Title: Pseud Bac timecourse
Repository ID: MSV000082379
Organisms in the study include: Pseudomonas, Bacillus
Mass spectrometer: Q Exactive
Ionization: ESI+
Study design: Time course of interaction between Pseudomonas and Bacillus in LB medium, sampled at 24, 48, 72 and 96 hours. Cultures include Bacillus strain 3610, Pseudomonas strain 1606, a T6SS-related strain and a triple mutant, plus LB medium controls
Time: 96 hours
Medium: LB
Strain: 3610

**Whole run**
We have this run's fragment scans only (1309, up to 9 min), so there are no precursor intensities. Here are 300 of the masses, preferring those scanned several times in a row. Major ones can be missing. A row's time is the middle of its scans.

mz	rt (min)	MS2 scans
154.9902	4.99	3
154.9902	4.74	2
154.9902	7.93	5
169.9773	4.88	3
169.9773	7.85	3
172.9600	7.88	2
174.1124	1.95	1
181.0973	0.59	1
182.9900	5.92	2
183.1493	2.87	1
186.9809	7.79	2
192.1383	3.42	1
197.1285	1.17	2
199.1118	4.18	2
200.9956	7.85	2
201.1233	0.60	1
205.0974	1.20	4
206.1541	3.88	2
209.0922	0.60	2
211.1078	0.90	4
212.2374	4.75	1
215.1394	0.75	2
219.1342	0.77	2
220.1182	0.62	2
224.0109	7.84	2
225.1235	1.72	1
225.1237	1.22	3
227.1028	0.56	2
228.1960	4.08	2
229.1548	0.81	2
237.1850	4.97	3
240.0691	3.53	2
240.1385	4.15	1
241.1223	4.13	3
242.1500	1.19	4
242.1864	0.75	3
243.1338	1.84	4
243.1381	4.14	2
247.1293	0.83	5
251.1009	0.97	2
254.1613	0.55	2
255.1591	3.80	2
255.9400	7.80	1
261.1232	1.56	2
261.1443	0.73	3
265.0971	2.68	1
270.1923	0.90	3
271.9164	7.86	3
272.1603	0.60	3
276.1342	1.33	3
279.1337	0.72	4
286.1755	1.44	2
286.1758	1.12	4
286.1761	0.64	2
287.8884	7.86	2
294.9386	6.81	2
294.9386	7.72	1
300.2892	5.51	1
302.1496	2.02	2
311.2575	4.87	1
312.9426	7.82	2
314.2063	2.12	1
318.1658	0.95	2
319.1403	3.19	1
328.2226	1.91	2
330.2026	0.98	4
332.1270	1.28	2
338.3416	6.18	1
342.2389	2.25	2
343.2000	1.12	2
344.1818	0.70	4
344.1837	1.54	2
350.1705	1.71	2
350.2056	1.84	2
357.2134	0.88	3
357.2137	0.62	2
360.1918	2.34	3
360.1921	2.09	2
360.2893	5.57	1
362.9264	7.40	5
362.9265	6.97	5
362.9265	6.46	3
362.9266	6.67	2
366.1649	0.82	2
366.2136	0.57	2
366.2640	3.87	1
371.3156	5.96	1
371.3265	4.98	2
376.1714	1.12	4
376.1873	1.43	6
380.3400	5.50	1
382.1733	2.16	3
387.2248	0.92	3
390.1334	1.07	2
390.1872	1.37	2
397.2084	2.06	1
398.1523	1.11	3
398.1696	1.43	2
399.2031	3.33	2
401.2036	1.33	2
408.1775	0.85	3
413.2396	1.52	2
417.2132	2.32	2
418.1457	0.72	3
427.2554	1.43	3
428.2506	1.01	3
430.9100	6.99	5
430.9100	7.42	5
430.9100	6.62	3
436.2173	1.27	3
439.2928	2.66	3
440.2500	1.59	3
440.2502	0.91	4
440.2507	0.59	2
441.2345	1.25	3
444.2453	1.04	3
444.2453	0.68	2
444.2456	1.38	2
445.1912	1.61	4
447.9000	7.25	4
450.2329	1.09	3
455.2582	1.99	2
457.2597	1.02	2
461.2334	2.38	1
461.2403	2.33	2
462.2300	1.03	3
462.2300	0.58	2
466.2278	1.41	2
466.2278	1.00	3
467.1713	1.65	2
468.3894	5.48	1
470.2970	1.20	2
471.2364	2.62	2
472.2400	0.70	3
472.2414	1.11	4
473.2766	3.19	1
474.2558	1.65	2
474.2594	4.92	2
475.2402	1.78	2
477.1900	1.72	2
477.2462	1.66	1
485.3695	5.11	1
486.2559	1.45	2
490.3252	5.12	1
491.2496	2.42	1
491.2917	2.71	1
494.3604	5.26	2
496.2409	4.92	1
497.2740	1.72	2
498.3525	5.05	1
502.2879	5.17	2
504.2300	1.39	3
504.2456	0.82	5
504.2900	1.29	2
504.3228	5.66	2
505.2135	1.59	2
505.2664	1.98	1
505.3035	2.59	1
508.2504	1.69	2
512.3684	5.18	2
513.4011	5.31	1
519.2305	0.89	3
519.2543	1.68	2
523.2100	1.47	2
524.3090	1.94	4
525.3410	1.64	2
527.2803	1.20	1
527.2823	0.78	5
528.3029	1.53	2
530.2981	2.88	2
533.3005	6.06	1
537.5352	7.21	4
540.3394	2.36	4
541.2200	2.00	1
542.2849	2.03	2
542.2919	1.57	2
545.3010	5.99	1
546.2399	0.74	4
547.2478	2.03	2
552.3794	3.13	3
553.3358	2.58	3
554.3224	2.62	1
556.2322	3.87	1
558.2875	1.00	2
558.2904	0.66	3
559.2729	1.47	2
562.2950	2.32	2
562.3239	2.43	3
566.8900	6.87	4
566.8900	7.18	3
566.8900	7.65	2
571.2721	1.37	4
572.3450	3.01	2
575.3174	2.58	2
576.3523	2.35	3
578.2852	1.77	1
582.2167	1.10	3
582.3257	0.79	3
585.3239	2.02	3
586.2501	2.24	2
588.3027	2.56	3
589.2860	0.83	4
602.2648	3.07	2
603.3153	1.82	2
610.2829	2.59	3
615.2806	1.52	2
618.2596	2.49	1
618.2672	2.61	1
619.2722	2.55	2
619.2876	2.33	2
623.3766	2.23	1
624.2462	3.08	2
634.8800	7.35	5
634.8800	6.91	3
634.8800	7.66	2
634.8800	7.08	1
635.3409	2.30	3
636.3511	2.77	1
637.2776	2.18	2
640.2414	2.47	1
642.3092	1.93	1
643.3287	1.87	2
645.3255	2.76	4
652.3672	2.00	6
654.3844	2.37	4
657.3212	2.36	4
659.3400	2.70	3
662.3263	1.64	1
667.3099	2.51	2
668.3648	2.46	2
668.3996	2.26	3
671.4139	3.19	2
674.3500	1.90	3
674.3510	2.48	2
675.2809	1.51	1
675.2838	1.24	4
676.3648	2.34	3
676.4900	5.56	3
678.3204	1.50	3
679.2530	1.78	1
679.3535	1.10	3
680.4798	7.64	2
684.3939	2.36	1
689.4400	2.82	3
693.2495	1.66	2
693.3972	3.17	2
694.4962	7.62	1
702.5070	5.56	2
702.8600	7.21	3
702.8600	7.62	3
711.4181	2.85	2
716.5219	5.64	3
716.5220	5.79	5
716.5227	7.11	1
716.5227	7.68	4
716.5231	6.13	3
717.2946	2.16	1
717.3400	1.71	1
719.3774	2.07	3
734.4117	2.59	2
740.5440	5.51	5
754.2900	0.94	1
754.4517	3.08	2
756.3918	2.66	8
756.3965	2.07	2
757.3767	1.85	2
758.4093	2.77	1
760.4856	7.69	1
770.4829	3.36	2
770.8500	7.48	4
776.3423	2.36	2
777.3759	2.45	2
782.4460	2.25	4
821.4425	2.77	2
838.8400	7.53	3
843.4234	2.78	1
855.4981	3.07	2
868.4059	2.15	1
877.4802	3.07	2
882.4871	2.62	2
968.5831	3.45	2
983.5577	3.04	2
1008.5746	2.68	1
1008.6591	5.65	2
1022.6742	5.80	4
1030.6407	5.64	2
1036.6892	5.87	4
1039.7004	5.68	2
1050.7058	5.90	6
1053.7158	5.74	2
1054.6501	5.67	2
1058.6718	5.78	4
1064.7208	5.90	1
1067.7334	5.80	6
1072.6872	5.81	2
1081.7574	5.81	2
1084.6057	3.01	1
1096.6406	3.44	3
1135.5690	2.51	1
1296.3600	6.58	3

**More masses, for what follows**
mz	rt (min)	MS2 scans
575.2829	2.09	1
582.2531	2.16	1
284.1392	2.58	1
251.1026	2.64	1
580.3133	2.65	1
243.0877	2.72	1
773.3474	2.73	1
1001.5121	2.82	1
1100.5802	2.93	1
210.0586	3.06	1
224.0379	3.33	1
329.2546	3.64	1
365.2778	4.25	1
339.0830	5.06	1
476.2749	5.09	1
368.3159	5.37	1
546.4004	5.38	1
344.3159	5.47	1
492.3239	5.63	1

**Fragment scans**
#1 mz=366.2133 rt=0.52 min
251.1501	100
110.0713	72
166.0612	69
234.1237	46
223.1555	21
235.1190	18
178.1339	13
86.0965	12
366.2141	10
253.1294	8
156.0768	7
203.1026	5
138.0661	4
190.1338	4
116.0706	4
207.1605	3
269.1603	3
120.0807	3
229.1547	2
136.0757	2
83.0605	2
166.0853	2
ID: Tentatively CC(C)CC(N)C(=O)NC(Cc1cnc[nH]1)C(=O)N1CCCC1C(=O)O or a related isomer (C17H27N5O4, [M+H]+). Estimated probability 0.53.
Assigned peaks: 86.0965 C5H12N+ | 110.0713 C5H8N3+ | 138.0661 C6H8N3O+ | 156.0768 C6H10N3O2+ | 166.0612 C7H8N3O2+ | 178.1339 C10H16N3+ | 203.1026 C8H15N2O4+ | 223.1555 C11H19N4O+ | 234.1237 C12H16N3O2+ | 235.1190 C11H15N4O2+ | 251.1501 C12H19N4O2+ | 253.1294 C11H17N4O3+ | 366.2141 precursor
Ranked candidates for C17H27N5O4 [M+H]+: CC(C)CC(N)C(=O)NC(Cc1cnc[nH]1)C(=O)N1CCCC1C(=O)O: 0.39 | CCC(C)C(N)C(=O)NC(Cc1cnc[nH]1)C(=O)N1CCCC1C(=O)O: 0.17 | none of these: 0.44

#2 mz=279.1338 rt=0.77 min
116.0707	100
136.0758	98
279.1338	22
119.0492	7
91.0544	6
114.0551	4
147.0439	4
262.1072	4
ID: tyrosyl-proline, C14H18N2O4, [M+H]+, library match (level 2). SMILES NC(Cc1ccc(O)cc1)C(=O)N1CCCC1C(=O)O. (Organic acids and derivatives / Carboxylic acids and derivatives).
Assigned peaks: 91.0544 C7H7+ benzyl/tropylium | 114.0551 C5H8NO2+ from *N1CCCC1C(=O)O | 116.0707 C5H10NO2+ from *N1CCCC1C(=O)O | 119.0492 C8H7O+ | 136.0758 C8H10NO+ tyrosine immonium | 147.0439 C9H7O2+ | 262.1072 C14H16NO4+ (NH3 lost) | 279.1338 precursor

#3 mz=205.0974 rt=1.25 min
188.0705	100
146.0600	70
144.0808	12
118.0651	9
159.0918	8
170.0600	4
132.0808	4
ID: [M+H]+, C11H12N2O2, NC(Cc1c[nH]c2ccccc12)C(=O)O, Tryptophan [level 2] Ambiguous: O=C(O)CNCc1c[nH]c2ccccc12 fits too.
Assigned peaks: 118.0651 C8H8N+ (C3H5NO2 lost) | 132.0808 C9H10N+ (C2H3NO2 lost) | 144.0808 C10H10N+ (CH3NO2 lost) | 146.0600 C9H8NO+ (C2H5NO lost) | 159.0918 C10H11N2+ (CH2O2 lost) | 170.0600 C11H8NO+ (H2O + NH3 lost) | 188.0705 C11H10NO2+ (NH3 lost)

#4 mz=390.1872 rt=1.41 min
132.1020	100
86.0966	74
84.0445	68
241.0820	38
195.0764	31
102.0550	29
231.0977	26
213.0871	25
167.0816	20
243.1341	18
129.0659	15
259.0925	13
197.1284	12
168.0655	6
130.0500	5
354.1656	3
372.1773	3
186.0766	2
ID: Tentatively Glu-Glu-Leu, CC(C)CC(NC(=O)C(CCC(=O)O)NC(=O)C(N)CCC(=O)O)C(=O)O or a related isomer (C16H27N3O8, [M+H]+). Estimated probability 0.52. Class: Polypeptides.
Assigned peaks: 84.0445 C4H6NO+ | 86.0966 C5H12N+ | 102.0550 C4H8NO2+ | 129.0659 C5H9N2O2+ | 130.0500 C5H8NO3+ | 132.1020 C6H14NO2+ | 167.0816 C8H11N2O2+ | 168.0655 C8H10NO3+ | 195.0764 C9H11N2O3+ | 197.1284 C10H17N2O2+ | 213.0871 C9H13N2O4+ | 231.0977 C9H15N2O5+ | 241.0820 C10H13N2O5+ | 243.1341 C11H19N2O4+ | 259.0925 C10H15N2O6+
Ranked candidates for C16H27N3O8 [M+H]+: Glu-Glu-Leu, CC(C)CC(NC(=O)C(CCC(=O)O)NC(=O)C(N)CCC(=O)O)C(=O)O: 0.34 | Glu-Glu-Ile, CCC(C)C(NC(=O)C(CCC(=O)O)NC(=O)C(N)CCC(=O)O)C(=O)O: 0.10 | none of these: 0.56

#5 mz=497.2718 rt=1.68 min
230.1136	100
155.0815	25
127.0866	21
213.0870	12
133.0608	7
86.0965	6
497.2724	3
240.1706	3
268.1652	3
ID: Tentatively CCC(C)C(NC(=O)C1CCCN1C(=O)CN)C(=O)N1CCCC1C(=O)NC(CC(N)=O)C(=O)O or a related isomer (C22H36N6O7, [M+H]+). Estimated probability 0.52. Class: Polypeptides.
Assigned peaks: 86.0965 C5H12N+ | 127.0866 C6H11N2O+ | 133.0608 C4H9N2O3+ | 155.0815 C7H11N2O2+ | 213.0870 C9H13N2O4+ | 230.1136 C9H16N3O4+ | 497.2724 precursor

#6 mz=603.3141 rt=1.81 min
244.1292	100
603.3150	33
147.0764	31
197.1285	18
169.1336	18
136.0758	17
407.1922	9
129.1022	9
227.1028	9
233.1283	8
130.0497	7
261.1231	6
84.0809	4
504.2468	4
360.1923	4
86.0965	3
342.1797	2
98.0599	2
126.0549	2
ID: Likely CC(C)C(N)C(=O)N1CCCC1C(=O)NC(Cc1ccc(O)cc1)C(=O)N1CCCC1C(=O)NC(CCC(N)=O)C(=O)O or a close isomer (C29H42N6O8, [M+H]+). Estimated probability 0.77. Class: Polypeptides.
Assigned peaks: 84.0809 C5H10N+ | 129.1022 C6H13N2O+ | 130.0497 C5H8NO3+ | 136.0758 C8H10NO+ | 147.0764 C5H11N2O3+ | 169.1336 C9H17N2O+ | 197.1285 C10H17N2O2+ | 227.1028 C10H15N2O4+ | 233.1283 C13H17N2O2+ | 244.1292 C10H18N3O4+ | 261.1231 C14H17N2O3+ | 407.1922 C19H27N4O6+ | 603.3150 precursor

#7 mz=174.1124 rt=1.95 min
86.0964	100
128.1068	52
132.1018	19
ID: Tentatively N-acetyl-l-leucine, CC(=O)NC(CC(C)C)C(=O)O or a related isomer (C8H15NO3, [M+H]+). Estimated probability 0.63. Class: Carboxylic acids and derivatives.
Assigned peaks: 86.0964 C5H12N+ (C3H4O3 lost) | 128.1068 C7H14NO+ (CH2O2 lost) | 132.1018 C6H14NO2+ (C2H2O lost)

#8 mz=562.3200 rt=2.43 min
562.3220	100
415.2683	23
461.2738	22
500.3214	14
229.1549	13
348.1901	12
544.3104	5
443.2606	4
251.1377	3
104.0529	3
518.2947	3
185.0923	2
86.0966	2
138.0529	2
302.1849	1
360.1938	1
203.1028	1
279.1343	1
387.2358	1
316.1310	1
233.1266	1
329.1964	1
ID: Tentatively CCC(C)C(N)C(=O)N1CCCC1C(=O)N1CCCC1C(=O)NC(CC(C)C)C(=O)NC(C(=O)O)C(C)O or a related isomer (C26H45N5O7, [M+Na]+). Estimated probability 0.52.
Assigned peaks: 86.0966 C5H12N+ | 138.0529 C5H9NNaO2+ | 185.0923 C8H13N2O3+ | 229.1549 C11H21N2O3+ | 302.1849 C15H25N3NaO2+ | 348.1901 C16H27N3NaO4+ | 461.2738 C22H38N4NaO5+ | 500.3214 C25H43N5NaO4+ (CH2O3 lost) | 518.2947 C24H41N5NaO6+ (C2H4O lost) | 544.3104 C26H43N5NaO6+ (H2O lost) | 562.3220 precursor
Ranked candidates for C26H45N5O7 [M+Na]+: CCC(C)C(N)C(=O)N1CCCC1C(=O)N1CCCC1C(=O)NC(CC(C)C)C(=O)NC(C(=O)O)C(C)O: 0.26 | CCC(C)C(N)C(=O)N1CCCC1C(=O)N1CCCC1C(=O)NC(C(=O)NC(C(=O)O)C(C)O)C(C)CC (in silico): 0.05 | CC(C)CC(N)C(=O)N1CCCC1C(=O)N1CCCC1C(=O)NC(CC(C)C)C(=O)NC(C(=O)O)C(C)O (in silico): 0.03 | CCC(C)C(NC(=O)C1CCCN1C(=O)C1CCCN1C(=O)C(N)CC(C)C)C(=O)NC(C(=O)O)C(C)O (in silico): 0.03 | none of these: 0.63

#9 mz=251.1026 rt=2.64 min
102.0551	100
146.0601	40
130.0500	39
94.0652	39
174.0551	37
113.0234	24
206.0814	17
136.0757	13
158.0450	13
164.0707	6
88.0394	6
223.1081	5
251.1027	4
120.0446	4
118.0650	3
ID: Tentatively methyl 4-(2-aminophenyl)-2-formamido-4-oxobutanoate, COC(=O)C(CC(=O)c1ccccc1N)NC=O or a related isomer (C12H14N2O4, [M+H]+). Estimated probability 0.51. Class: Carboxylic acids and derivatives.
Assigned peaks: 88.0394 C3H6NO2+ | 94.0652 C6H8N+ | 102.0551 C4H8NO2+ | 113.0234 C5H5O3+ | 130.0500 C5H8NO3+ | 136.0757 C8H10NO+ | 146.0601 C9H8NO+ | 158.0450 C6H8NO4+ (C6H7N lost) | 164.0707 C9H10NO2+ (C3H5NO2 lost) | 174.0551 C10H8NO2+ (C2H7NO2 lost) | 206.0814 C11H12NO3+ (CH3NO lost) | 223.1081 C11H15N2O3+ (CO lost) | 251.1027 precursor
Ranked candidates for C12H14N2O4 [M+H]+: methyl 4-(2-aminophenyl)-2-formamido-4-oxobutanoate, COC(=O)C(CC(=O)c1ccccc1N)NC=O: 0.34 | none of these: 0.66

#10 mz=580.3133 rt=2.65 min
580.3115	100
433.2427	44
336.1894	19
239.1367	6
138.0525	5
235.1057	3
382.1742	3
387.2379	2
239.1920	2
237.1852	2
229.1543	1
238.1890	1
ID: Likely CC(C)C(N)C(=O)NC(C(=O)N1CCCC1C(=O)N1CCCC1C(=O)NC(Cc1ccccc1)C(=O)O)C(C)C or a close isomer (C29H43N5O6, [M+Na]+). Estimated probability 0.78. Class: Polypeptides.
Assigned peaks: 138.0525 C5H9NNaO2+ | 235.1057 C10H16N2NaO3+ | 237.1852 C15H25O2+ | 239.1367 C10H20N2NaO3+ | 336.1894 C15H27N3NaO4+ | 382.1742 C19H25N3NaO4+ | 433.2427 C20H34N4NaO5+ | 580.3115 precursor

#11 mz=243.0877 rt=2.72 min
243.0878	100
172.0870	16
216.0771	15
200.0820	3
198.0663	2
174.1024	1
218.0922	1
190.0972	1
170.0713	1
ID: [M+H]+, C12H10N4O2, Cc1cc2nc3[nH]c(=O)[nH]c(=O)c3nc2cc1C, lumichrome [level 2]. Compound class: Pteridines and derivatives.
Assigned peaks: 172.0870 C10H10N3+ (C2HNO2 lost) | 198.0663 C11H8N3O+ (CH3NO lost) | 200.0820 C11H10N3O+ (HNCO lost) | 216.0771 C11H10N3O2+ (HCN lost) | 243.0878 precursor

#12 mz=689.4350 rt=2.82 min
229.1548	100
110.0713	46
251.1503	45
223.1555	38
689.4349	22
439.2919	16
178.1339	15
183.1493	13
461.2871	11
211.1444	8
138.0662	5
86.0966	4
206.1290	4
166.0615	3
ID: Tentatively CC(C)CC(NC(=O)C1CCCN1C(=O)C(CC(C)C)NC(=O)C1CCCN1C(=O)C(CC(C)C)NC(=O)C(N)Cc1cnc[nH]1)C(=O)O or a related isomer (C34H56N8O7, [M+H]+). Estimated probability 0.51.
Assigned peaks: 86.0966 C5H12N+ | 110.0713 C5H8N3+ | 138.0662 C6H8N3O+ | 178.1339 C10H16N3+ | 183.1493 C10H19N2O+ | 206.1290 C11H16N3O+ | 211.1444 C11H19N2O2+ | 223.1555 C11H19N4O+ | 229.1548 C11H21N2O3+ | 251.1503 C12H19N4O2+ | 461.2871 C23H37N6O4+ | 689.4349 precursor
Ranked candidates for C34H56N8O7 [M+H]+: CC(C)CC(NC(=O)C1CCCN1C(=O)C(CC(C)C)NC(=O)C1CCCN1C(=O)C(CC(C)C)NC(=O)C(N)Cc1cnc[nH]1)C(=O)O: 0.31 | CC(C)CC(N)C(=O)NC(Cc1cnc[nH]1)C(=O)NC(CC(C)C)C(=O)N1CCCC1C(=O)NC(CC(C)C)C(=O)N1CCCC1C(=O)O: 0.04 | none of these: 0.65

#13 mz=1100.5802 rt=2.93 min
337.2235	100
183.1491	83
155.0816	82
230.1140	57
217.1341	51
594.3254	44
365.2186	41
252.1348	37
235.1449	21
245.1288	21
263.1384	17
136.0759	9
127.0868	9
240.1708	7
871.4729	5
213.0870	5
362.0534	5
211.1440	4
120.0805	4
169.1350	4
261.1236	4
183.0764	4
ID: Tentatively CCC(C)C(NC(=O)C1CCCN1C(=O)CNC(=O)C1CCCN1C(=O)C(Cc1ccccc1)NC(=O)C1CCCN1C(=O)C(Cc1ccc(O)cc1)NC(=O)C(N)C(C)C)C(=O)N1CCCC1C(=O)NC(CC(N)=O)C(=O)O or a related isomer (C55H77N11O13, [M+H]+). Estimated probability 0.51.
Assigned peaks: 120.0805 C8H10N+ | 127.0868 C6H11N2O+ | 136.0759 C8H10NO+ | 155.0816 C7H11N2O2+ | 183.1491 C10H19N2O+ | 211.1440 C11H19N2O2+ | 213.0870 C9H13N2O4+ | 217.1341 C13H17N2O+ | 235.1449 C13H19N2O2+ | 240.1708 C12H22N3O2+ | 245.1288 C14H17N2O2+ | 252.1348 C12H18N3O3+ | 261.1236 C14H17N2O3+ | 263.1384 C14H19N2O3+
Ranked candidates for C55H77N11O13 [M+H]+: CCC(C)C(NC(=O)C1CCCN1C(=O)CNC(=O)C1CCCN1C(=O)C(Cc1ccccc1)NC(=O)C1CCCN1C(=O)C(Cc1ccc(O)cc1)NC(=O)C(N)C(C)C)C(=O)N1CCCC1C(=O)NC(CC(N)=O)C(=O)O: 0.20 | none of these: 0.80

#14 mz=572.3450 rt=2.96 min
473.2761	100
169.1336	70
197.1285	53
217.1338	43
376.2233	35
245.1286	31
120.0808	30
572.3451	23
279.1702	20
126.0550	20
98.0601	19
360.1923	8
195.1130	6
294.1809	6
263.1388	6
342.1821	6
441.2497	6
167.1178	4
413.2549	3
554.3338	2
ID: Tentatively CC(C)CC(NC(=O)C(Cc1ccccc1)NC(=O)C1CCCN1C(=O)C1CCCN1C(=O)C(N)C(C)C)C(=O)O or a related isomer (C30H45N5O6, [M+H]+). Estimated probability 0.57. Class: Polypeptides.
Assigned peaks: 98.0601 C5H8NO+ | 120.0808 C8H10N+ | 126.0550 C6H8NO2+ | 169.1336 C9H17N2O+ | 195.1130 C10H15N2O2+ | 197.1285 C10H17N2O2+ | 217.1338 C13H17N2O+ | 245.1286 C14H17N2O2+ | 263.1388 C14H19N2O3+ | 279.1702 C15H23N2O3+ | 294.1809 C15H24N3O3+ | 342.1821 C19H24N3O3+ | 360.1923 C19H26N3O4+ | 376.2233 C20H30N3O4+ | 441.2497 C24H33N4O4+ | 473.2761 C25H37N4O5+ (C5H9NO lost) | 572.3451 precursor

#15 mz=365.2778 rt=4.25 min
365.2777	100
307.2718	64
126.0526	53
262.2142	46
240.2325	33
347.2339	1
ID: [M+Na]+ of C19H38N2O3: Lauramidopropyl betaine, CCCCCCCCCCCC(=O)NCCC[N+](C)(C)CC(=O)[O-], or an isomer much like it. Estimated probability 0.94. Class: Carboxylic acids and derivatives.
Assigned peaks: 126.0526 C4H9NNaO2+ | 240.2325 C15H30NO+ | 262.2142 C15H29NNaO+ | 307.2718 C17H36N2NaO+ (C2H2O2 lost) | 365.2777 precursor

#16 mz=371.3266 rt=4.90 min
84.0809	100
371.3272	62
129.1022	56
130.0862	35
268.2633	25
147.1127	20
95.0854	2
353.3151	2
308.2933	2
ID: [M+H]+ of C21H42N2O3; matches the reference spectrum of CCCCCCCCCCCCCCC(=O)NC(CCCCN)C(=O)O. Chain isomers are possible.
Assigned peaks: 84.0809 C5H10N+ | 95.0854 C7H11+ | 129.1022 C6H13N2O+ | 130.0862 C6H12NO2+ | 147.1127 C6H15N2O2+ | 268.2633 C17H34NO+ | 353.3151 C21H41N2O2+ (H2O lost) | 371.3272 precursor

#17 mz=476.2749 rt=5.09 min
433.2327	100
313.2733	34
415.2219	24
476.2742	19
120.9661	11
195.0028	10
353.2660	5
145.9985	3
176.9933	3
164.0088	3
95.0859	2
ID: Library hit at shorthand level: LPE 16:0 | C21H44NO7P | [M+Na]+. Branching and the place of the chain on the backbone are not determined.
Assigned peaks: 145.9985 C2H6NNaO3P+ | 164.0088 C2H8NNaO4P+ | 176.9933 C3H7NaO5P+ | 195.0028 C3H9NaO6P+ | 313.2733 C19H37O3+ | 353.2660 C19H38NaO4+ | 415.2219 C19H37NaO6P+ (C2H7NO lost) | 433.2327 C19H39NaO7P+ (C2H5N lost) | 476.2742 precursor

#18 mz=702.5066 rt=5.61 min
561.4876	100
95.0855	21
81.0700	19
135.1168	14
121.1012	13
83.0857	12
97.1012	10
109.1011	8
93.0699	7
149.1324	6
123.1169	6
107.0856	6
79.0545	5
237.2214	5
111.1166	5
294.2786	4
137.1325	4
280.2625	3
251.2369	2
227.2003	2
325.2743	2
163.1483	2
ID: Lipid: PE 33:2 (C38H72NO8P, [M+H]+).
Assigned peaks: 79.0545 C6H7+ | 81.0700 C6H9+ | 83.0857 C6H11+ | 93.0699 C7H9+ | 95.0855 C7H11+ | 97.1012 C7H13+ | 107.0856 C8H11+ | 109.1011 C8H13+ | 111.1166 C8H15+ | 121.1012 C9H13+ | 123.1169 C9H15+ | 135.1168 C10H15+ | 149.1324 C11H17+ | 237.2214 C16H29O+ | 294.2786 C19H36NO+ | 561.4876 C36H65O4+

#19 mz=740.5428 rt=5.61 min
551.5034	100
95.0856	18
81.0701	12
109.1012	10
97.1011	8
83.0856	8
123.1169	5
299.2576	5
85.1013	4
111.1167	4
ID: [M+NH4]+ of PG 32:0, C38H75O10P (rule-based lipid annotation).
Assigned peaks: 81.0701 C6H9+ | 83.0856 C6H11+ | 85.1013 C6H13+ | 95.0856 C7H11+ | 97.1011 C7H13+ | 109.1012 C8H13+ | 111.1167 C8H15+ | 123.1169 C9H15+ | 299.2576 C18H35O3+ | 551.5034 C35H67O4+

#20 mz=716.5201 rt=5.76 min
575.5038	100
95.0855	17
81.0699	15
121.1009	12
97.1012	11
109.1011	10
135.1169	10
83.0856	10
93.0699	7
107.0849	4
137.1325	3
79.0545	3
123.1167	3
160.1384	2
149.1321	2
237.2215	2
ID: [M+H]+ of PE 34:2, C39H74NO8P (rule-based lipid annotation).
Assigned peaks: 81.0699 C6H9+ | 83.0856 C6H11+ | 93.0699 C7H9+ | 95.0855 C7H11+ | 97.1012 C7H13+ | 109.1011 C8H13+ | 121.1009 C9H13+ | 135.1169 C10H15+ | 575.5038 C37H67O4+

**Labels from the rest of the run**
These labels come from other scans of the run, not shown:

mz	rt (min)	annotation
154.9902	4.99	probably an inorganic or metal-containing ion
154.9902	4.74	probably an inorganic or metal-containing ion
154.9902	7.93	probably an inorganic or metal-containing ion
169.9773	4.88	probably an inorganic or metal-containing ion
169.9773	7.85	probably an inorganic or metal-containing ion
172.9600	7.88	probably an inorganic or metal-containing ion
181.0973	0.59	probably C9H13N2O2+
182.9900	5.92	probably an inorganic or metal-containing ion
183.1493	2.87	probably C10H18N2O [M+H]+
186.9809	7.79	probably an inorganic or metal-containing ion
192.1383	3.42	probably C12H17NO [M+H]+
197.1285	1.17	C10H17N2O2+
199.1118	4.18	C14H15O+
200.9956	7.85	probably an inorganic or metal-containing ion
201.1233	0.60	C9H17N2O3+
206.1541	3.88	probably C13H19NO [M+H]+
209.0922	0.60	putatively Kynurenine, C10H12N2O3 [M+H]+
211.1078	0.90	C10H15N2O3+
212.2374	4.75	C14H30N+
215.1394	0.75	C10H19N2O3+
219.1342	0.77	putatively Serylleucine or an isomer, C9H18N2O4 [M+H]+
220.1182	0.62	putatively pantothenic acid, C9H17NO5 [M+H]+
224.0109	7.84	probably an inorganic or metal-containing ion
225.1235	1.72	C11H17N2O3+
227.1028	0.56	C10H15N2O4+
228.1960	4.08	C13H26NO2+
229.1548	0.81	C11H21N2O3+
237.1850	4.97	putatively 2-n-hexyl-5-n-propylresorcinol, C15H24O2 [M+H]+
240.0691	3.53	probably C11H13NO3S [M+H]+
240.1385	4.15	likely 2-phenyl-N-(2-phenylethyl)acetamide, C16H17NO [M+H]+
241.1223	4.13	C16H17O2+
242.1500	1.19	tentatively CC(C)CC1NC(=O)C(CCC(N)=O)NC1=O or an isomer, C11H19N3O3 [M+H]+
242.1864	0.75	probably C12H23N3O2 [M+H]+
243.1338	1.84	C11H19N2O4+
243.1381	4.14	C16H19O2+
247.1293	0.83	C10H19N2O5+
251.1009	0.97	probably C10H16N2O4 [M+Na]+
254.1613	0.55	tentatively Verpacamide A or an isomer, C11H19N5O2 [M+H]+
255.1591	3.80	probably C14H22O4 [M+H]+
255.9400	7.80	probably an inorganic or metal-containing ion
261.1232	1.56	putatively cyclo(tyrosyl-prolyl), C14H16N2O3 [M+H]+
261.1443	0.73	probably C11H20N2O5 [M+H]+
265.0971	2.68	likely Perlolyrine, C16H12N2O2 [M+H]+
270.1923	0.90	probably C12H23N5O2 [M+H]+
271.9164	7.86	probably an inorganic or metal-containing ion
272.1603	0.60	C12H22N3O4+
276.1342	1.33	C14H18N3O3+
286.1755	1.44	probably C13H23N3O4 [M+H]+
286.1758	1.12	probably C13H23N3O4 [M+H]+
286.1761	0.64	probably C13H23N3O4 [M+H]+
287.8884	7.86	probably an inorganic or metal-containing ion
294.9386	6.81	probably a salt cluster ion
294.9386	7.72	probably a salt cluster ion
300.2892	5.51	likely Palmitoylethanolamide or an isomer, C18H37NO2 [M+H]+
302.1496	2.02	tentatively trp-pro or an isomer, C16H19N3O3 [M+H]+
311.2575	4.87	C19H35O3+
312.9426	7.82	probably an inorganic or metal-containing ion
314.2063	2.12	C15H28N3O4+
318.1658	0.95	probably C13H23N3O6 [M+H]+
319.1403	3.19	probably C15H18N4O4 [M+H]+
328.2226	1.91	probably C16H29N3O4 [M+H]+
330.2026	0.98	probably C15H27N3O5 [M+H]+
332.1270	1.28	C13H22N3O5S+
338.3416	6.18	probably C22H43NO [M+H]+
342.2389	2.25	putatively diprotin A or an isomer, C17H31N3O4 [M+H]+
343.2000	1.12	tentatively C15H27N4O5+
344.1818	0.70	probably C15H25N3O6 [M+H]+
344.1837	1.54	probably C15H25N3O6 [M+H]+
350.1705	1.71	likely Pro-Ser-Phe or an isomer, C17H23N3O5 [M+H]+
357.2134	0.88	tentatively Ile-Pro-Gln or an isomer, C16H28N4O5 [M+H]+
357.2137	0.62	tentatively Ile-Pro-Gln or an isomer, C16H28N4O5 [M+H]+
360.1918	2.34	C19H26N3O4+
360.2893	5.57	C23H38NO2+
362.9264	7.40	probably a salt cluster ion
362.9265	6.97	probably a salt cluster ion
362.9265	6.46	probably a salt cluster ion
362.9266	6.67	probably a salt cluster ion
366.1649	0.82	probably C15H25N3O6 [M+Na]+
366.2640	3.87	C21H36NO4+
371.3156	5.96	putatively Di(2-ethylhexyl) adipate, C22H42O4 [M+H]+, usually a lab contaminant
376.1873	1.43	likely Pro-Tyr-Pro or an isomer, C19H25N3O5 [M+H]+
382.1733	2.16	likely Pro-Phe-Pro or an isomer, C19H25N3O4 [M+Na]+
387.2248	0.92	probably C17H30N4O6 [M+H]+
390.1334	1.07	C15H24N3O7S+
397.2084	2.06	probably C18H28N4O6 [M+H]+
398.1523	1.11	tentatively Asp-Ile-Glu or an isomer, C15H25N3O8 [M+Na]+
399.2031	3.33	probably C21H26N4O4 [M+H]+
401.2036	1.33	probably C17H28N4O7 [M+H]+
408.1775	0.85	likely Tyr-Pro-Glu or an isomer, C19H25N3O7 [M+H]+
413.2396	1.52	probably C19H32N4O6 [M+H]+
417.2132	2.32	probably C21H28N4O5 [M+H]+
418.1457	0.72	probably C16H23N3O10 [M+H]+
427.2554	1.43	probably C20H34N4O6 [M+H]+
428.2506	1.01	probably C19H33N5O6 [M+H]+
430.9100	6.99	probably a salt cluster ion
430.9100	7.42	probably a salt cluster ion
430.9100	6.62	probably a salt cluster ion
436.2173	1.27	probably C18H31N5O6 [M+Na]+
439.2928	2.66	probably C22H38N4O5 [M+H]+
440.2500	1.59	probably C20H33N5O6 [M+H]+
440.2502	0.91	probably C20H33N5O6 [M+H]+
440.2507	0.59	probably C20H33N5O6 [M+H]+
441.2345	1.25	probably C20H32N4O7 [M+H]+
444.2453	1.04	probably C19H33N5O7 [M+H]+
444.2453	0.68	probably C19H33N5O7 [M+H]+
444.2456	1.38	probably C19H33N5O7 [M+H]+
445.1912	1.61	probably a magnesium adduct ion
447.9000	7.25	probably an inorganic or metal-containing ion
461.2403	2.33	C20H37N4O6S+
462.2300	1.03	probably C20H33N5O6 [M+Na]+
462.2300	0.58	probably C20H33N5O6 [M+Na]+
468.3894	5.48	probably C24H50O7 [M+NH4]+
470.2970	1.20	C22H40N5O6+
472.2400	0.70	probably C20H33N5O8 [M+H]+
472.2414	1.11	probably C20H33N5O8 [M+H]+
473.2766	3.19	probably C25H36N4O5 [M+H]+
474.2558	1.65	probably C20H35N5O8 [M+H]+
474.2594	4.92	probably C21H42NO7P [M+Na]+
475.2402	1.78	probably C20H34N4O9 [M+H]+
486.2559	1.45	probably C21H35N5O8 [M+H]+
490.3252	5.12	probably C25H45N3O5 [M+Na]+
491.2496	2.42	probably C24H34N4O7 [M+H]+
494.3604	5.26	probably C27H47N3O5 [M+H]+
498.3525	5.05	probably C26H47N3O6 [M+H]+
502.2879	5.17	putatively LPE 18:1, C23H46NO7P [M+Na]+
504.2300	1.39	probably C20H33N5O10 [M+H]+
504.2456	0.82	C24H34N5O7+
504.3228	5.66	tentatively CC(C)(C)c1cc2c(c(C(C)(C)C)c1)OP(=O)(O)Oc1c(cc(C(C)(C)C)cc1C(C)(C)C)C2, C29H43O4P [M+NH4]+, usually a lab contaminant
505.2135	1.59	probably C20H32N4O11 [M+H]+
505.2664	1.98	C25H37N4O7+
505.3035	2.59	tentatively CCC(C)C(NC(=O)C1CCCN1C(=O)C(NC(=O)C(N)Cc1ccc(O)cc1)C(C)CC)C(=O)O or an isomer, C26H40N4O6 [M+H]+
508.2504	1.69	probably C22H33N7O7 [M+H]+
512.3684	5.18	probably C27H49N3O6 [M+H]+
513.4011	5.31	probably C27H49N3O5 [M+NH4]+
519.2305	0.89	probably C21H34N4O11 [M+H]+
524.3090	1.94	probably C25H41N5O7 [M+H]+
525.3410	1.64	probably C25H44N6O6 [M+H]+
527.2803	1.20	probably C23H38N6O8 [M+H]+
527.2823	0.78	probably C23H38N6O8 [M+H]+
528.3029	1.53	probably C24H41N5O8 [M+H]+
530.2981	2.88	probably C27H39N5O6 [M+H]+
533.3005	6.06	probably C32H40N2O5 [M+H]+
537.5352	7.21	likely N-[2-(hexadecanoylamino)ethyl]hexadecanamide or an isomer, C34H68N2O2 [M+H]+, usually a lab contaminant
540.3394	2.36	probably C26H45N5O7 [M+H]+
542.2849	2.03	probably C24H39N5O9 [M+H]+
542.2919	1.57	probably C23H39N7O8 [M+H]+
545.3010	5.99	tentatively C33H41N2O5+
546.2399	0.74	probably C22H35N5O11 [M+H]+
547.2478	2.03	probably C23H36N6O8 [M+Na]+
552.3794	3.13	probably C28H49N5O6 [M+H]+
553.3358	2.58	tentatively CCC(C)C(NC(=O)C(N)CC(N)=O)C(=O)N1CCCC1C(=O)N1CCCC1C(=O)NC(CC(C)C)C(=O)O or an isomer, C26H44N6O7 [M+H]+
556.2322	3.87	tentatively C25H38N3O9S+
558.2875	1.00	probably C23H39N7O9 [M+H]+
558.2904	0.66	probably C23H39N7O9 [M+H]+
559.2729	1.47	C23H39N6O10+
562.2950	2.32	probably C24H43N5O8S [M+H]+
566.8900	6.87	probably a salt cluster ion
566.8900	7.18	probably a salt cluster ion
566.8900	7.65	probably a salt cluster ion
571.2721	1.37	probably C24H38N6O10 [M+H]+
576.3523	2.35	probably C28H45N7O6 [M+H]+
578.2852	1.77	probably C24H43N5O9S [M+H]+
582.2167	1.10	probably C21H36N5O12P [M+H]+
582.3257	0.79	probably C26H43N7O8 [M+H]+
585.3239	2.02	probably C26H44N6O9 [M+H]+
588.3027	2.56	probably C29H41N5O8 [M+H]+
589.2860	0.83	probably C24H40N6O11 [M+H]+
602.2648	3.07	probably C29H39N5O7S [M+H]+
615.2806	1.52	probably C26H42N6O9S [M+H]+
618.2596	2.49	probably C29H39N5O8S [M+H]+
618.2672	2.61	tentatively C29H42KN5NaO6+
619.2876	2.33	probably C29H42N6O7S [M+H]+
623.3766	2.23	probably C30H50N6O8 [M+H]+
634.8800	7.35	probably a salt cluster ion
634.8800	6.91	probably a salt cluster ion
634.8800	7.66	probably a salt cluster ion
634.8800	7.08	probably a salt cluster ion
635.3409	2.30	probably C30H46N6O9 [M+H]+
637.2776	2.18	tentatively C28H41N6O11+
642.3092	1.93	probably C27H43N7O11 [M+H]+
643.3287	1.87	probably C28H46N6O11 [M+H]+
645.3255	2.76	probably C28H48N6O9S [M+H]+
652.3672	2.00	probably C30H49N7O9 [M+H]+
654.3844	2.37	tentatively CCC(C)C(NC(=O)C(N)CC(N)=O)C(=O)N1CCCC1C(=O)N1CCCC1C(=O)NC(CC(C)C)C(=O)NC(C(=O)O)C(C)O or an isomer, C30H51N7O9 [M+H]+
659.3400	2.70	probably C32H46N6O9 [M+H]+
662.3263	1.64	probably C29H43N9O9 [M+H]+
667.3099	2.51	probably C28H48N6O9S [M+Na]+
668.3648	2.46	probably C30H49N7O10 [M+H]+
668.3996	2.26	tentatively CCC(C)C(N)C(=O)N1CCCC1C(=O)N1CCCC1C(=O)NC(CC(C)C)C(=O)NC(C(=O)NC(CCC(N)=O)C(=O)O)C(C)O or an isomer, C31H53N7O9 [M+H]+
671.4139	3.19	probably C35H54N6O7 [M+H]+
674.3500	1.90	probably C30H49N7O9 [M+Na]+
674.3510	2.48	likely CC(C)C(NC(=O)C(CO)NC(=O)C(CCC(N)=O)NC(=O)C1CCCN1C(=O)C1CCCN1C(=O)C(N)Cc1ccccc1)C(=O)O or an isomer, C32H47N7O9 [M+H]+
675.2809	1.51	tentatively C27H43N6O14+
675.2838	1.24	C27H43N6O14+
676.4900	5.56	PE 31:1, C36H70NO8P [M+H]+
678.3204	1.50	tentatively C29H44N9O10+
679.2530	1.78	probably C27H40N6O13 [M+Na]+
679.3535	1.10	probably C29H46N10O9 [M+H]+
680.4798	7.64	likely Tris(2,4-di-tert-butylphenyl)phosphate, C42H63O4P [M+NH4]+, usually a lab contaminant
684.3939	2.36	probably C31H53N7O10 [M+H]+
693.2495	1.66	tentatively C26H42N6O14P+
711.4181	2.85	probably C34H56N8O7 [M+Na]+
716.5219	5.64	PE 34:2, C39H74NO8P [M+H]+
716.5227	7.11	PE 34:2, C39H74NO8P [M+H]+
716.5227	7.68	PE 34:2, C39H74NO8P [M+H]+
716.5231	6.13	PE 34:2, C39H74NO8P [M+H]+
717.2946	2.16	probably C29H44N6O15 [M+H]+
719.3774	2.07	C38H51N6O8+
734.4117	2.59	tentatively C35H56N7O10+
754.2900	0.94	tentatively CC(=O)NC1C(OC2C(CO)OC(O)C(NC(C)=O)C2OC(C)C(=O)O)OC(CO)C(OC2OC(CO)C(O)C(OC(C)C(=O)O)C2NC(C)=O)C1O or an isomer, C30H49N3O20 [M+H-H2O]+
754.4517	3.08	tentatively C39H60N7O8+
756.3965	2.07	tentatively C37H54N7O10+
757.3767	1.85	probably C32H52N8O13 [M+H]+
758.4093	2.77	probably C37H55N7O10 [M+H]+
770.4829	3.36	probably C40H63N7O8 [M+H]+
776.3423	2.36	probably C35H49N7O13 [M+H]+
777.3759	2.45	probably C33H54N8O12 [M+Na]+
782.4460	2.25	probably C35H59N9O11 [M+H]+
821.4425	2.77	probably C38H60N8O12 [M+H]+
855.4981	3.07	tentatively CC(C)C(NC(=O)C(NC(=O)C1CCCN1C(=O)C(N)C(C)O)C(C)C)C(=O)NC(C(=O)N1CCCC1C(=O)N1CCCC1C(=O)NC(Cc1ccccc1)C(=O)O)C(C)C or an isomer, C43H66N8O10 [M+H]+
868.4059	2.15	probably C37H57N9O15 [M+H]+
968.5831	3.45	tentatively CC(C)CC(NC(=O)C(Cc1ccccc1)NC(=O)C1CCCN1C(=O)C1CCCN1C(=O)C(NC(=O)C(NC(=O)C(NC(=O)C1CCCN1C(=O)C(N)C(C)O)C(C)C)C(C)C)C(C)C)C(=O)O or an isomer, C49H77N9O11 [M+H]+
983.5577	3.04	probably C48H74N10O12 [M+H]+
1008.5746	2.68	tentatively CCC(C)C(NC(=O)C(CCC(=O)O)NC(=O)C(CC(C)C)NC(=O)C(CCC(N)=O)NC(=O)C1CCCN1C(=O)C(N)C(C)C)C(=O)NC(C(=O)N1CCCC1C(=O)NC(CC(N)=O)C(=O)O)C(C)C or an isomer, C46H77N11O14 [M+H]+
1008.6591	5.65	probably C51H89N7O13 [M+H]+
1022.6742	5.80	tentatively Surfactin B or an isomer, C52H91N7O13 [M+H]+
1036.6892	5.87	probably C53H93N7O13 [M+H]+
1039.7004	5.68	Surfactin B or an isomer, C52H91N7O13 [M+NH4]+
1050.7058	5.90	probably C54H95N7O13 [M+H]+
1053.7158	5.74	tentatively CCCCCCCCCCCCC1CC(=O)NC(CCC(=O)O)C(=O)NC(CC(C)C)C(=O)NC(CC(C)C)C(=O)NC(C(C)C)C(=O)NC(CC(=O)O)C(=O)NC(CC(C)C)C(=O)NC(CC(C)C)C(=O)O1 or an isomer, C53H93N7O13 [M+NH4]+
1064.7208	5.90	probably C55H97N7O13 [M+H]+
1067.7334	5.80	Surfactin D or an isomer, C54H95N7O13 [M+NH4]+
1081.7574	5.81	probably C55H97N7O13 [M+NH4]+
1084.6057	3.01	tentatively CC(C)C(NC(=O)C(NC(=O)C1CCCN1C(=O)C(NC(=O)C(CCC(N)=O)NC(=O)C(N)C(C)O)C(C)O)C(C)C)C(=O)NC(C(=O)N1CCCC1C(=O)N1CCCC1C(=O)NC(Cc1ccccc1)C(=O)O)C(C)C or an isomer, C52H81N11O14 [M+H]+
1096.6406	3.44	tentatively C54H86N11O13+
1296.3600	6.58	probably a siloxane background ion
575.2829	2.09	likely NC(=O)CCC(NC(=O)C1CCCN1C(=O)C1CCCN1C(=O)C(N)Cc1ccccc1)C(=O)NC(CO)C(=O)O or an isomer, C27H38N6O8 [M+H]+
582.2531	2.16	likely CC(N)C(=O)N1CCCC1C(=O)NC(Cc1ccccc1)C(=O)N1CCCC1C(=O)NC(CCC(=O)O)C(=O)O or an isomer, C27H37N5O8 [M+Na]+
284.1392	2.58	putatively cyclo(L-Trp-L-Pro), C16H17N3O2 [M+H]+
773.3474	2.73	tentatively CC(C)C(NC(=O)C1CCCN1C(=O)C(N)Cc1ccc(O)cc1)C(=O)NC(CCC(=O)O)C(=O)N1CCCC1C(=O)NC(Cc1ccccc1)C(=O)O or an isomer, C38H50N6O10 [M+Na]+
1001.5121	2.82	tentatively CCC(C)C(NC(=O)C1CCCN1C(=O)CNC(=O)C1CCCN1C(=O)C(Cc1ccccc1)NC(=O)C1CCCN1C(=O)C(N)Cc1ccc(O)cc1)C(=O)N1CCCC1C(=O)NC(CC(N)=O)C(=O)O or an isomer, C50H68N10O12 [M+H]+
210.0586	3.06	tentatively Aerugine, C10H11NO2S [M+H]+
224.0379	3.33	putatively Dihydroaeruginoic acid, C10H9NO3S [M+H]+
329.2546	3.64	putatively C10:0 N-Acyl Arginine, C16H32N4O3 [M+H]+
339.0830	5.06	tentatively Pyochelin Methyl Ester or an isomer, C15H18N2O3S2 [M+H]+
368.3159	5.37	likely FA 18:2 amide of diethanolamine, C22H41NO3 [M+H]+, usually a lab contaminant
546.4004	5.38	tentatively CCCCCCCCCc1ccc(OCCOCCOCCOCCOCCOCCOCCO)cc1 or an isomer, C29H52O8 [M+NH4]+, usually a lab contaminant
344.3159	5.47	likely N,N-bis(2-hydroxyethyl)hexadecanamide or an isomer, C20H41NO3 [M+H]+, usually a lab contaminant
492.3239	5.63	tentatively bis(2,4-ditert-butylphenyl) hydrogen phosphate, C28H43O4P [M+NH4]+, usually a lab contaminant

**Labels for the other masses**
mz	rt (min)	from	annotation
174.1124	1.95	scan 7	tentatively N-acetyl-l-leucine or an isomer, C8H15NO3 [M+H]+
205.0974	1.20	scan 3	putatively Tryptophan or an isomer, C11H12N2O2 [M+H]+
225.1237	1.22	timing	probably [M+H-NH3]+ of the molecule that gives 242.1500 (tentatively CC(C)CC1NC(=O)C(CCC(N)=O)NC1=O or an isomer)
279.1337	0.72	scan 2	putatively tyrosyl-proline, C14H18N2O4 [M+H]+
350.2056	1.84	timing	probably [M+Na]+ of the molecule that gives 328.2226 (C16H29N3O4)
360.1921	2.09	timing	probably [M+H]+ of the molecule that gives 382.1733 (likely Pro-Phe-Pro or an isomer)
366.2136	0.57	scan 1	tentatively CC(C)CC(N)C(=O)NC(Cc1cnc[nH]1)C(=O)N1CCCC1C(=O)O or an isomer, C17H27N5O4 [M+H]+
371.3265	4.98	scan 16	putatively CCCCCCCCCCCCCCC(=O)NC(CCCCN)C(=O)O or an isomer, C21H42N2O3 [M+H]+
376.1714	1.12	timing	probably [M+H]+ of the molecule that gives 398.1523 (tentatively Asp-Ile-Glu or an isomer)
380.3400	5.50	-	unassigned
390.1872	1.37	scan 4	tentatively Glu-Glu-Leu or an isomer, C16H27N3O8 [M+H]+
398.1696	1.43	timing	probably [M+Na]+ of the molecule that gives 376.1873 (likely Pro-Tyr-Pro or an isomer)
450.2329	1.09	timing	probably [M+Na]+ of the molecule that gives 428.2506 (C19H33N5O6)
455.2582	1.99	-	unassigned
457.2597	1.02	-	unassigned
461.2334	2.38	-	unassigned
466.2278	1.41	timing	probably [M+Na]+ of the molecule that gives 444.2456 (C19H33N5O7)
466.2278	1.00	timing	probably [M+Na]+ of the molecule that gives 444.2453 (C19H33N5O7)
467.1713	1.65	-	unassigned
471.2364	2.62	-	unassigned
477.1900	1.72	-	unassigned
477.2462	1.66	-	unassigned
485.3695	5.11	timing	probably [M+NH4]+ of the molecule that gives 490.3252 (C25H45N3O5)
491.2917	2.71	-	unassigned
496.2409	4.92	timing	probably [M+2Na-H]+ of the molecule that gives 474.2594 (C21H42NO7P)
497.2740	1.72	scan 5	tentatively CCC(C)C(NC(=O)C1CCCN1C(=O)CN)C(=O)N1CCCC1C(=O)NC(CC(N)=O)C(=O)O or an isomer, C22H36N6O7 [M+H]+
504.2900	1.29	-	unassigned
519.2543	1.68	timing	probably [M+Na]+ of the molecule that gives 497.2740 (C22H36N6O7)
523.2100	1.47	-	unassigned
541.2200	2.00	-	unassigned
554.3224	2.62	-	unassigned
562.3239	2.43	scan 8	tentatively CCC(C)C(N)C(=O)N1CCCC1C(=O)N1CCCC1C(=O)NC(CC(C)C)C(=O)NC(C(=O)O)C(C)O or an isomer, C26H45N5O7 [M+Na]+
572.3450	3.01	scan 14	tentatively CC(C)CC(NC(=O)C(Cc1ccccc1)NC(=O)C1CCCN1C(=O)C1CCCN1C(=O)C(N)C(C)C)C(=O)O or an isomer, C30H45N5O6 [M+H]+
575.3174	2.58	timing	probably [M+Na]+ of the molecule that gives 553.3358 (C26H44N6O7)
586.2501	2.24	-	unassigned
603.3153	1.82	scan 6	likely CC(C)C(N)C(=O)N1CCCC1C(=O)NC(Cc1ccc(O)cc1)C(=O)N1CCCC1C(=O)NC(CCC(N)=O)C(=O)O or an isomer, C29H42N6O8 [M+H]+
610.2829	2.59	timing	probably [M+Na]+ of the molecule that gives 588.3027 (C29H41N5O8)
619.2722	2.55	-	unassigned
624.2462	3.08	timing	probably [M+Na]+ of the molecule that gives 602.2648 (C29H39N5O7S)
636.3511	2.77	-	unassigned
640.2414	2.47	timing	probably [M+Na]+ of the molecule that gives 618.2596 (C29H39N5O8S)
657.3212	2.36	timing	probably [M+Na]+ of the molecule that gives 635.3409 (C30H46N6O9)
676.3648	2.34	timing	probably [M+Na]+ of the molecule that gives 654.3844 (C30H51N7O9)
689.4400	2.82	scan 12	tentatively CC(C)CC(NC(=O)C1CCCN1C(=O)C(CC(C)C)NC(=O)C1CCCN1C(=O)C(CC(C)C)NC(=O)C(N)Cc1cnc[nH]1)C(=O)O or an isomer, C34H56N8O7 [M+H]+
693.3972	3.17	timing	probably [M+Na]+ of the molecule that gives 671.4139 (C35H54N6O7)
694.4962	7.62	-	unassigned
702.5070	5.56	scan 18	PE 33:2, C38H72NO8P [M+H]+
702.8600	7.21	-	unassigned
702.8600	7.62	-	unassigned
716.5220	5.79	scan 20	PE 34:2, C39H74NO8P [M+H]+
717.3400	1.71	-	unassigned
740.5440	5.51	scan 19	PG 32:0 or its isomer BMP, C38H75O10P [M+NH4]+
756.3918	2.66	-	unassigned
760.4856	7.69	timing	probably [M+2Na-H]+ of the molecule that gives 716.5227 (PE 34:2)
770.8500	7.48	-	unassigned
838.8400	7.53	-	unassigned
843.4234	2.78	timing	probably [M+Na]+ of the molecule that gives 821.4425 (C38H60N8O12)
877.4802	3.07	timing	probably [M+Na]+ of the molecule that gives 855.4981 (C43H66N8O10)
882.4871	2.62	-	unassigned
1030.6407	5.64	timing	probably [M+Na]+ of the molecule that gives 1008.6591 (C51H89N7O13)
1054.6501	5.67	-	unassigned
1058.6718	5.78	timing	probably [M+Na]+ of the molecule that gives 1053.7158 (C53H93N7O13)
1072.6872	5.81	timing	probably [M+Na]+ of the molecule that gives 1067.7334 (Surfactin D or an isomer)
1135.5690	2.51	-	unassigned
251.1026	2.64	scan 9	tentatively methyl 4-(2-aminophenyl)-2-formamido-4-oxobutanoate or an isomer, C12H14N2O4 [M+H]+
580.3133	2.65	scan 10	likely CC(C)C(N)C(=O)NC(C(=O)N1CCCC1C(=O)N1CCCC1C(=O)NC(Cc1ccccc1)C(=O)O)C(C)C or an isomer, C29H43N5O6 [M+Na]+
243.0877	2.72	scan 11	putatively lumichrome, C12H10N4O2 [M+H]+
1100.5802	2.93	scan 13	tentatively CCC(C)C(NC(=O)C1CCCN1C(=O)CNC(=O)C1CCCN1C(=O)C(Cc1ccccc1)NC(=O)C1CCCN1C(=O)C(Cc1ccc(O)cc1)NC(=O)C(N)C(C)C)C(=O)N1CCCC1C(=O)NC(CC(N)=O)C(=O)O or an isomer, C55H77N11O13 [M+H]+
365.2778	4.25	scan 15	Lauramidopropyl betaine or an isomer, C19H38N2O3 [M+Na]+, usually a lab contaminant
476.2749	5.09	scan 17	putatively LPE 16:0, C21H44NO7P [M+Na]+

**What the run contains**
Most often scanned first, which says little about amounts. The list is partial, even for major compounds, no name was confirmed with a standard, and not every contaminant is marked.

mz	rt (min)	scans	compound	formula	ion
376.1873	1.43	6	likely Pro-Tyr-Pro or an isomer	C19H25N3O5	[M+H]+
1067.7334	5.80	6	Surfactin D or an isomer	C54H95N7O13	[M+NH4]+
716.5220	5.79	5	PE 34:2	C39H74NO8P	[M+H]+
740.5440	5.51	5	PG 32:0 or its isomer BMP	C38H75O10P	[M+NH4]+
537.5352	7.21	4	likely N-[2-(hexadecanoylamino)ethyl]hexadecanamide or an isomer, usually a lab contaminant	C34H68N2O2	[M+H]+
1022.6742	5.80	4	tentatively Surfactin B or an isomer	C52H91N7O13	[M+H]+
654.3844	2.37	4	tentatively CCC(C)C(NC(=O)C(N)CC(N)=O)C(=O)N1CCCC1C(=O)N1CCCC1C(=O)NC(CC(C)C)C(=O)NC(C(=O)O)C(C)O or an isomer	C30H51N7O9	[M+H]+
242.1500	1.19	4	tentatively CC(C)CC1NC(=O)C(CCC(N)=O)NC1=O or an isomer	C11H19N3O3	[M+H]+
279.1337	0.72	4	putatively tyrosyl-proline	C14H18N2O4	[M+H]+
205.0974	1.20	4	putatively Tryptophan or an isomer	C11H12N2O2	[M+H]+
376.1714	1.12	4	tentatively Asp-Ile-Glu or an isomer	C15H25N3O8	probably [M+H]+
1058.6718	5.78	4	tentatively CCCCCCCCCCCCC1CC(=O)NC(CCC(=O)O)C(=O)NC(CC(C)C)C(=O)NC(CC(C)C)C(=O)NC(C(C)C)C(=O)NC(CC(=O)O)C(=O)NC(CC(C)C)C(=O)NC(CC(C)C)C(=O)O1 or an isomer	C53H93N7O13	probably [M+Na]+
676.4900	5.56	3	PE 31:1	C36H70NO8P	[M+H]+
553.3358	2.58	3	tentatively CCC(C)C(NC(=O)C(N)CC(N)=O)C(=O)N1CCCC1C(=O)N1CCCC1C(=O)NC(CC(C)C)C(=O)O or an isomer	C26H44N6O7	[M+H]+
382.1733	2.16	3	likely Pro-Phe-Pro or an isomer	C19H25N3O4	[M+Na]+
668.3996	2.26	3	tentatively CCC(C)C(N)C(=O)N1CCCC1C(=O)N1CCCC1C(=O)NC(CC(C)C)C(=O)NC(C(=O)NC(CCC(N)=O)C(=O)O)C(C)O or an isomer	C31H53N7O9	[M+H]+
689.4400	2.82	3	tentatively CC(C)CC(NC(=O)C1CCCN1C(=O)C(CC(C)C)NC(=O)C1CCCN1C(=O)C(CC(C)C)NC(=O)C(N)Cc1cnc[nH]1)C(=O)O or an isomer	C34H56N8O7	[M+H]+
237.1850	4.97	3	putatively 2-n-hexyl-5-n-propylresorcinol	C15H24O2	[M+H]+
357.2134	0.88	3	tentatively Ile-Pro-Gln or an isomer	C16H28N4O5	[M+H]+
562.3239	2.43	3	tentatively CCC(C)C(N)C(=O)N1CCCC1C(=O)N1CCCC1C(=O)NC(CC(C)C)C(=O)NC(C(=O)O)C(C)O or an isomer	C26H45N5O7	[M+Na]+
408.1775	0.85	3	likely Tyr-Pro-Glu or an isomer	C19H25N3O7	[M+H]+
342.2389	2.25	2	putatively diprotin A or an isomer	C17H31N3O4	[M+H]+
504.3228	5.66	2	tentatively CC(C)(C)c1cc2c(c(C(C)(C)C)c1)OP(=O)(O)Oc1c(cc(C(C)(C)C)cc1C(C)(C)C)C2, usually a lab contaminant	C29H43O4P	[M+NH4]+
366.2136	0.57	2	tentatively CC(C)CC(N)C(=O)NC(Cc1cnc[nH]1)C(=O)N1CCCC1C(=O)O or an isomer	C17H27N5O4	[M+H]+
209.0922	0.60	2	putatively Kynurenine	C10H12N2O3	[M+H]+
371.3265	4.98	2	putatively CCCCCCCCCCCCCCC(=O)NC(CCCCN)C(=O)O or an isomer	C21H42N2O3	[M+H]+
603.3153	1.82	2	likely CC(C)C(N)C(=O)N1CCCC1C(=O)NC(Cc1ccc(O)cc1)C(=O)N1CCCC1C(=O)NC(CCC(N)=O)C(=O)O or an isomer	C29H42N6O8	[M+H]+
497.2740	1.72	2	tentatively CCC(C)C(NC(=O)C1CCCN1C(=O)CN)C(=O)N1CCCC1C(=O)NC(CC(N)=O)C(=O)O or an isomer	C22H36N6O7	[M+H]+
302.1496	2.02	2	tentatively trp-pro or an isomer	C16H19N3O3	[M+H]+
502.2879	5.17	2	putatively LPE 18:1	C23H46NO7P	[M+Na]+
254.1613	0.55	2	tentatively Verpacamide A or an isomer	C11H19N5O2	[M+H]+
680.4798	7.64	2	likely Tris(2,4-di-tert-butylphenyl)phosphate, usually a lab contaminant	C42H63O4P	[M+NH4]+
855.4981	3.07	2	tentatively CC(C)C(NC(=O)C(NC(=O)C1CCCN1C(=O)C(N)C(C)O)C(C)C)C(=O)NC(C(=O)N1CCCC1C(=O)N1CCCC1C(=O)NC(Cc1ccccc1)C(=O)O)C(C)C or an isomer	C43H66N8O10	[M+H]+
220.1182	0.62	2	putatively pantothenic acid	C9H17NO5	[M+H]+
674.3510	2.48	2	likely CC(C)C(NC(=O)C(CO)NC(=O)C(CCC(N)=O)NC(=O)C1CCCN1C(=O)C1CCCN1C(=O)C(N)Cc1ccccc1)C(=O)O or an isomer	C32H47N7O9	[M+H]+
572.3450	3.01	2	tentatively CC(C)CC(NC(=O)C(Cc1ccccc1)NC(=O)C1CCCN1C(=O)C1CCCN1C(=O)C(N)C(C)C)C(=O)O or an isomer	C30H45N5O6	[M+H]+
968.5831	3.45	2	tentatively CC(C)CC(NC(=O)C(Cc1ccccc1)NC(=O)C1CCCN1C(=O)C1CCCN1C(=O)C(NC(=O)C(NC(=O)C(NC(=O)C1CCCN1C(=O)C(N)C(C)O)C(C)C)C(C)C)C(C)C)C(=O)O or an isomer	C49H77N9O11	[M+H]+
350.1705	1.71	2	likely Pro-Ser-Phe or an isomer	C17H23N3O5	[M+H]+
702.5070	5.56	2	PE 33:2	C38H72NO8P	[M+H]+
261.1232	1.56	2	putatively cyclo(tyrosyl-prolyl)	C14H16N2O3	[M+H]+
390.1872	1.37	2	tentatively Glu-Glu-Leu or an isomer	C16H27N3O8	[M+H]+
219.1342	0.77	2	putatively Serylleucine or an isomer	C9H18N2O4	[M+H]+
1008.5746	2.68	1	tentatively CCC(C)C(NC(=O)C(CCC(=O)O)NC(=O)C(CC(C)C)NC(=O)C(CCC(N)=O)NC(=O)C1CCCN1C(=O)C(N)C(C)C)C(=O)NC(C(=O)N1CCCC1C(=O)NC(CC(N)=O)C(=O)O)C(C)C or an isomer	C46H77N11O14	[M+H]+
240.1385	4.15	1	likely 2-phenyl-N-(2-phenylethyl)acetamide	C16H17NO	[M+H]+
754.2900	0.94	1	tentatively CC(=O)NC1C(OC2C(CO)OC(O)C(NC(C)=O)C2OC(C)C(=O)O)OC(CO)C(OC2OC(CO)C(O)C(OC(C)C(=O)O)C2NC(C)=O)C1O or an isomer	C30H49N3O20	[M+H-H2O]+
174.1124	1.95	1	tentatively N-acetyl-l-leucine or an isomer	C8H15NO3	[M+H]+
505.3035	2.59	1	tentatively CCC(C)C(NC(=O)C1CCCN1C(=O)C(NC(=O)C(N)Cc1ccc(O)cc1)C(C)CC)C(=O)O or an isomer	C26H40N4O6	[M+H]+
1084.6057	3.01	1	tentatively CC(C)C(NC(=O)C(NC(=O)C1CCCN1C(=O)C(NC(=O)C(CCC(N)=O)NC(=O)C(N)C(C)O)C(C)O)C(C)C)C(=O)NC(C(=O)N1CCCC1C(=O)N1CCCC1C(=O)NC(Cc1ccccc1)C(=O)O)C(C)C or an isomer	C52H81N11O14	[M+H]+
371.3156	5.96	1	putatively Di(2-ethylhexyl) adipate, usually a lab contaminant	C22H42O4	[M+H]+
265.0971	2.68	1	likely Perlolyrine	C16H12N2O2	[M+H]+
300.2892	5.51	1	likely Palmitoylethanolamide or an isomer	C18H37NO2	[M+H]+
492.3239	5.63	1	tentatively bis(2,4-ditert-butylphenyl) hydrogen phosphate, usually a lab contaminant	C28H43O4P	[M+NH4]+
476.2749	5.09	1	putatively LPE 16:0	C21H44NO7P	[M+Na]+
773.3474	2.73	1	tentatively CC(C)C(NC(=O)C1CCCN1C(=O)C(N)Cc1ccc(O)cc1)C(=O)NC(CCC(=O)O)C(=O)N1CCCC1C(=O)NC(Cc1ccccc1)C(=O)O or an isomer	C38H50N6O10	[M+Na]+
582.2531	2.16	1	likely CC(N)C(=O)N1CCCC1C(=O)NC(Cc1ccccc1)C(=O)N1CCCC1C(=O)NC(CCC(=O)O)C(=O)O or an isomer	C27H37N5O8	[M+Na]+
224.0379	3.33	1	putatively Dihydroaeruginoic acid	C10H9NO3S	[M+H]+
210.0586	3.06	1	tentatively Aerugine	C10H11NO2S	[M+H]+
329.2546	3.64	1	putatively C10:0 N-Acyl Arginine	C16H32N4O3	[M+H]+
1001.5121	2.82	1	tentatively CCC(C)C(NC(=O)C1CCCN1C(=O)CNC(=O)C1CCCN1C(=O)C(Cc1ccccc1)NC(=O)C1CCCN1C(=O)C(N)Cc1ccc(O)cc1)C(=O)N1CCCC1C(=O)NC(CC(N)=O)C(=O)O or an isomer	C50H68N10O12	[M+H]+
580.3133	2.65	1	likely CC(C)C(N)C(=O)NC(C(=O)N1CCCC1C(=O)N1CCCC1C(=O)NC(Cc1ccccc1)C(=O)O)C(C)C or an isomer	C29H43N5O6	[M+Na]+
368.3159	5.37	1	likely FA 18:2 amide of diethanolamine, usually a lab contaminant	C22H41NO3	[M+H]+
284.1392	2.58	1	putatively cyclo(L-Trp-L-Pro)	C16H17N3O2	[M+H]+
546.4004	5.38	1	tentatively CCCCCCCCCc1ccc(OCCOCCOCCOCCOCCOCCOCCO)cc1 or an isomer, usually a lab contaminant	C29H52O8	[M+NH4]+
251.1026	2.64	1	tentatively methyl 4-(2-aminophenyl)-2-formamido-4-oxobutanoate or an isomer	C12H14N2O4	[M+H]+
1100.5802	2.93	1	tentatively CCC(C)C(NC(=O)C1CCCN1C(=O)CNC(=O)C1CCCN1C(=O)C(Cc1ccccc1)NC(=O)C1CCCN1C(=O)C(Cc1ccc(O)cc1)NC(=O)C(N)C(C)C)C(=O)N1CCCC1C(=O)NC(CC(N)=O)C(=O)O or an isomer	C55H77N11O13	[M+H]+
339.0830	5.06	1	tentatively Pyochelin Methyl Ester or an isomer	C15H18N2O3S2	[M+H]+
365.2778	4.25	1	Lauramidopropyl betaine or an isomer, usually a lab contaminant	C19H38N2O3	[M+Na]+
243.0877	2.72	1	putatively lumichrome	C12H10N4O2	[M+H]+
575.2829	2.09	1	likely NC(=O)CCC(NC(=O)C1CCCN1C(=O)C1CCCN1C(=O)C(N)Cc1ccccc1)C(=O)NC(CO)C(=O)O or an isomer	C27H38N6O8	[M+H]+
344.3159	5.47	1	likely N,N-bis(2-hydroxyethyl)hexadecanamide or an isomer, usually a lab contaminant	C20H41NO3	[M+H]+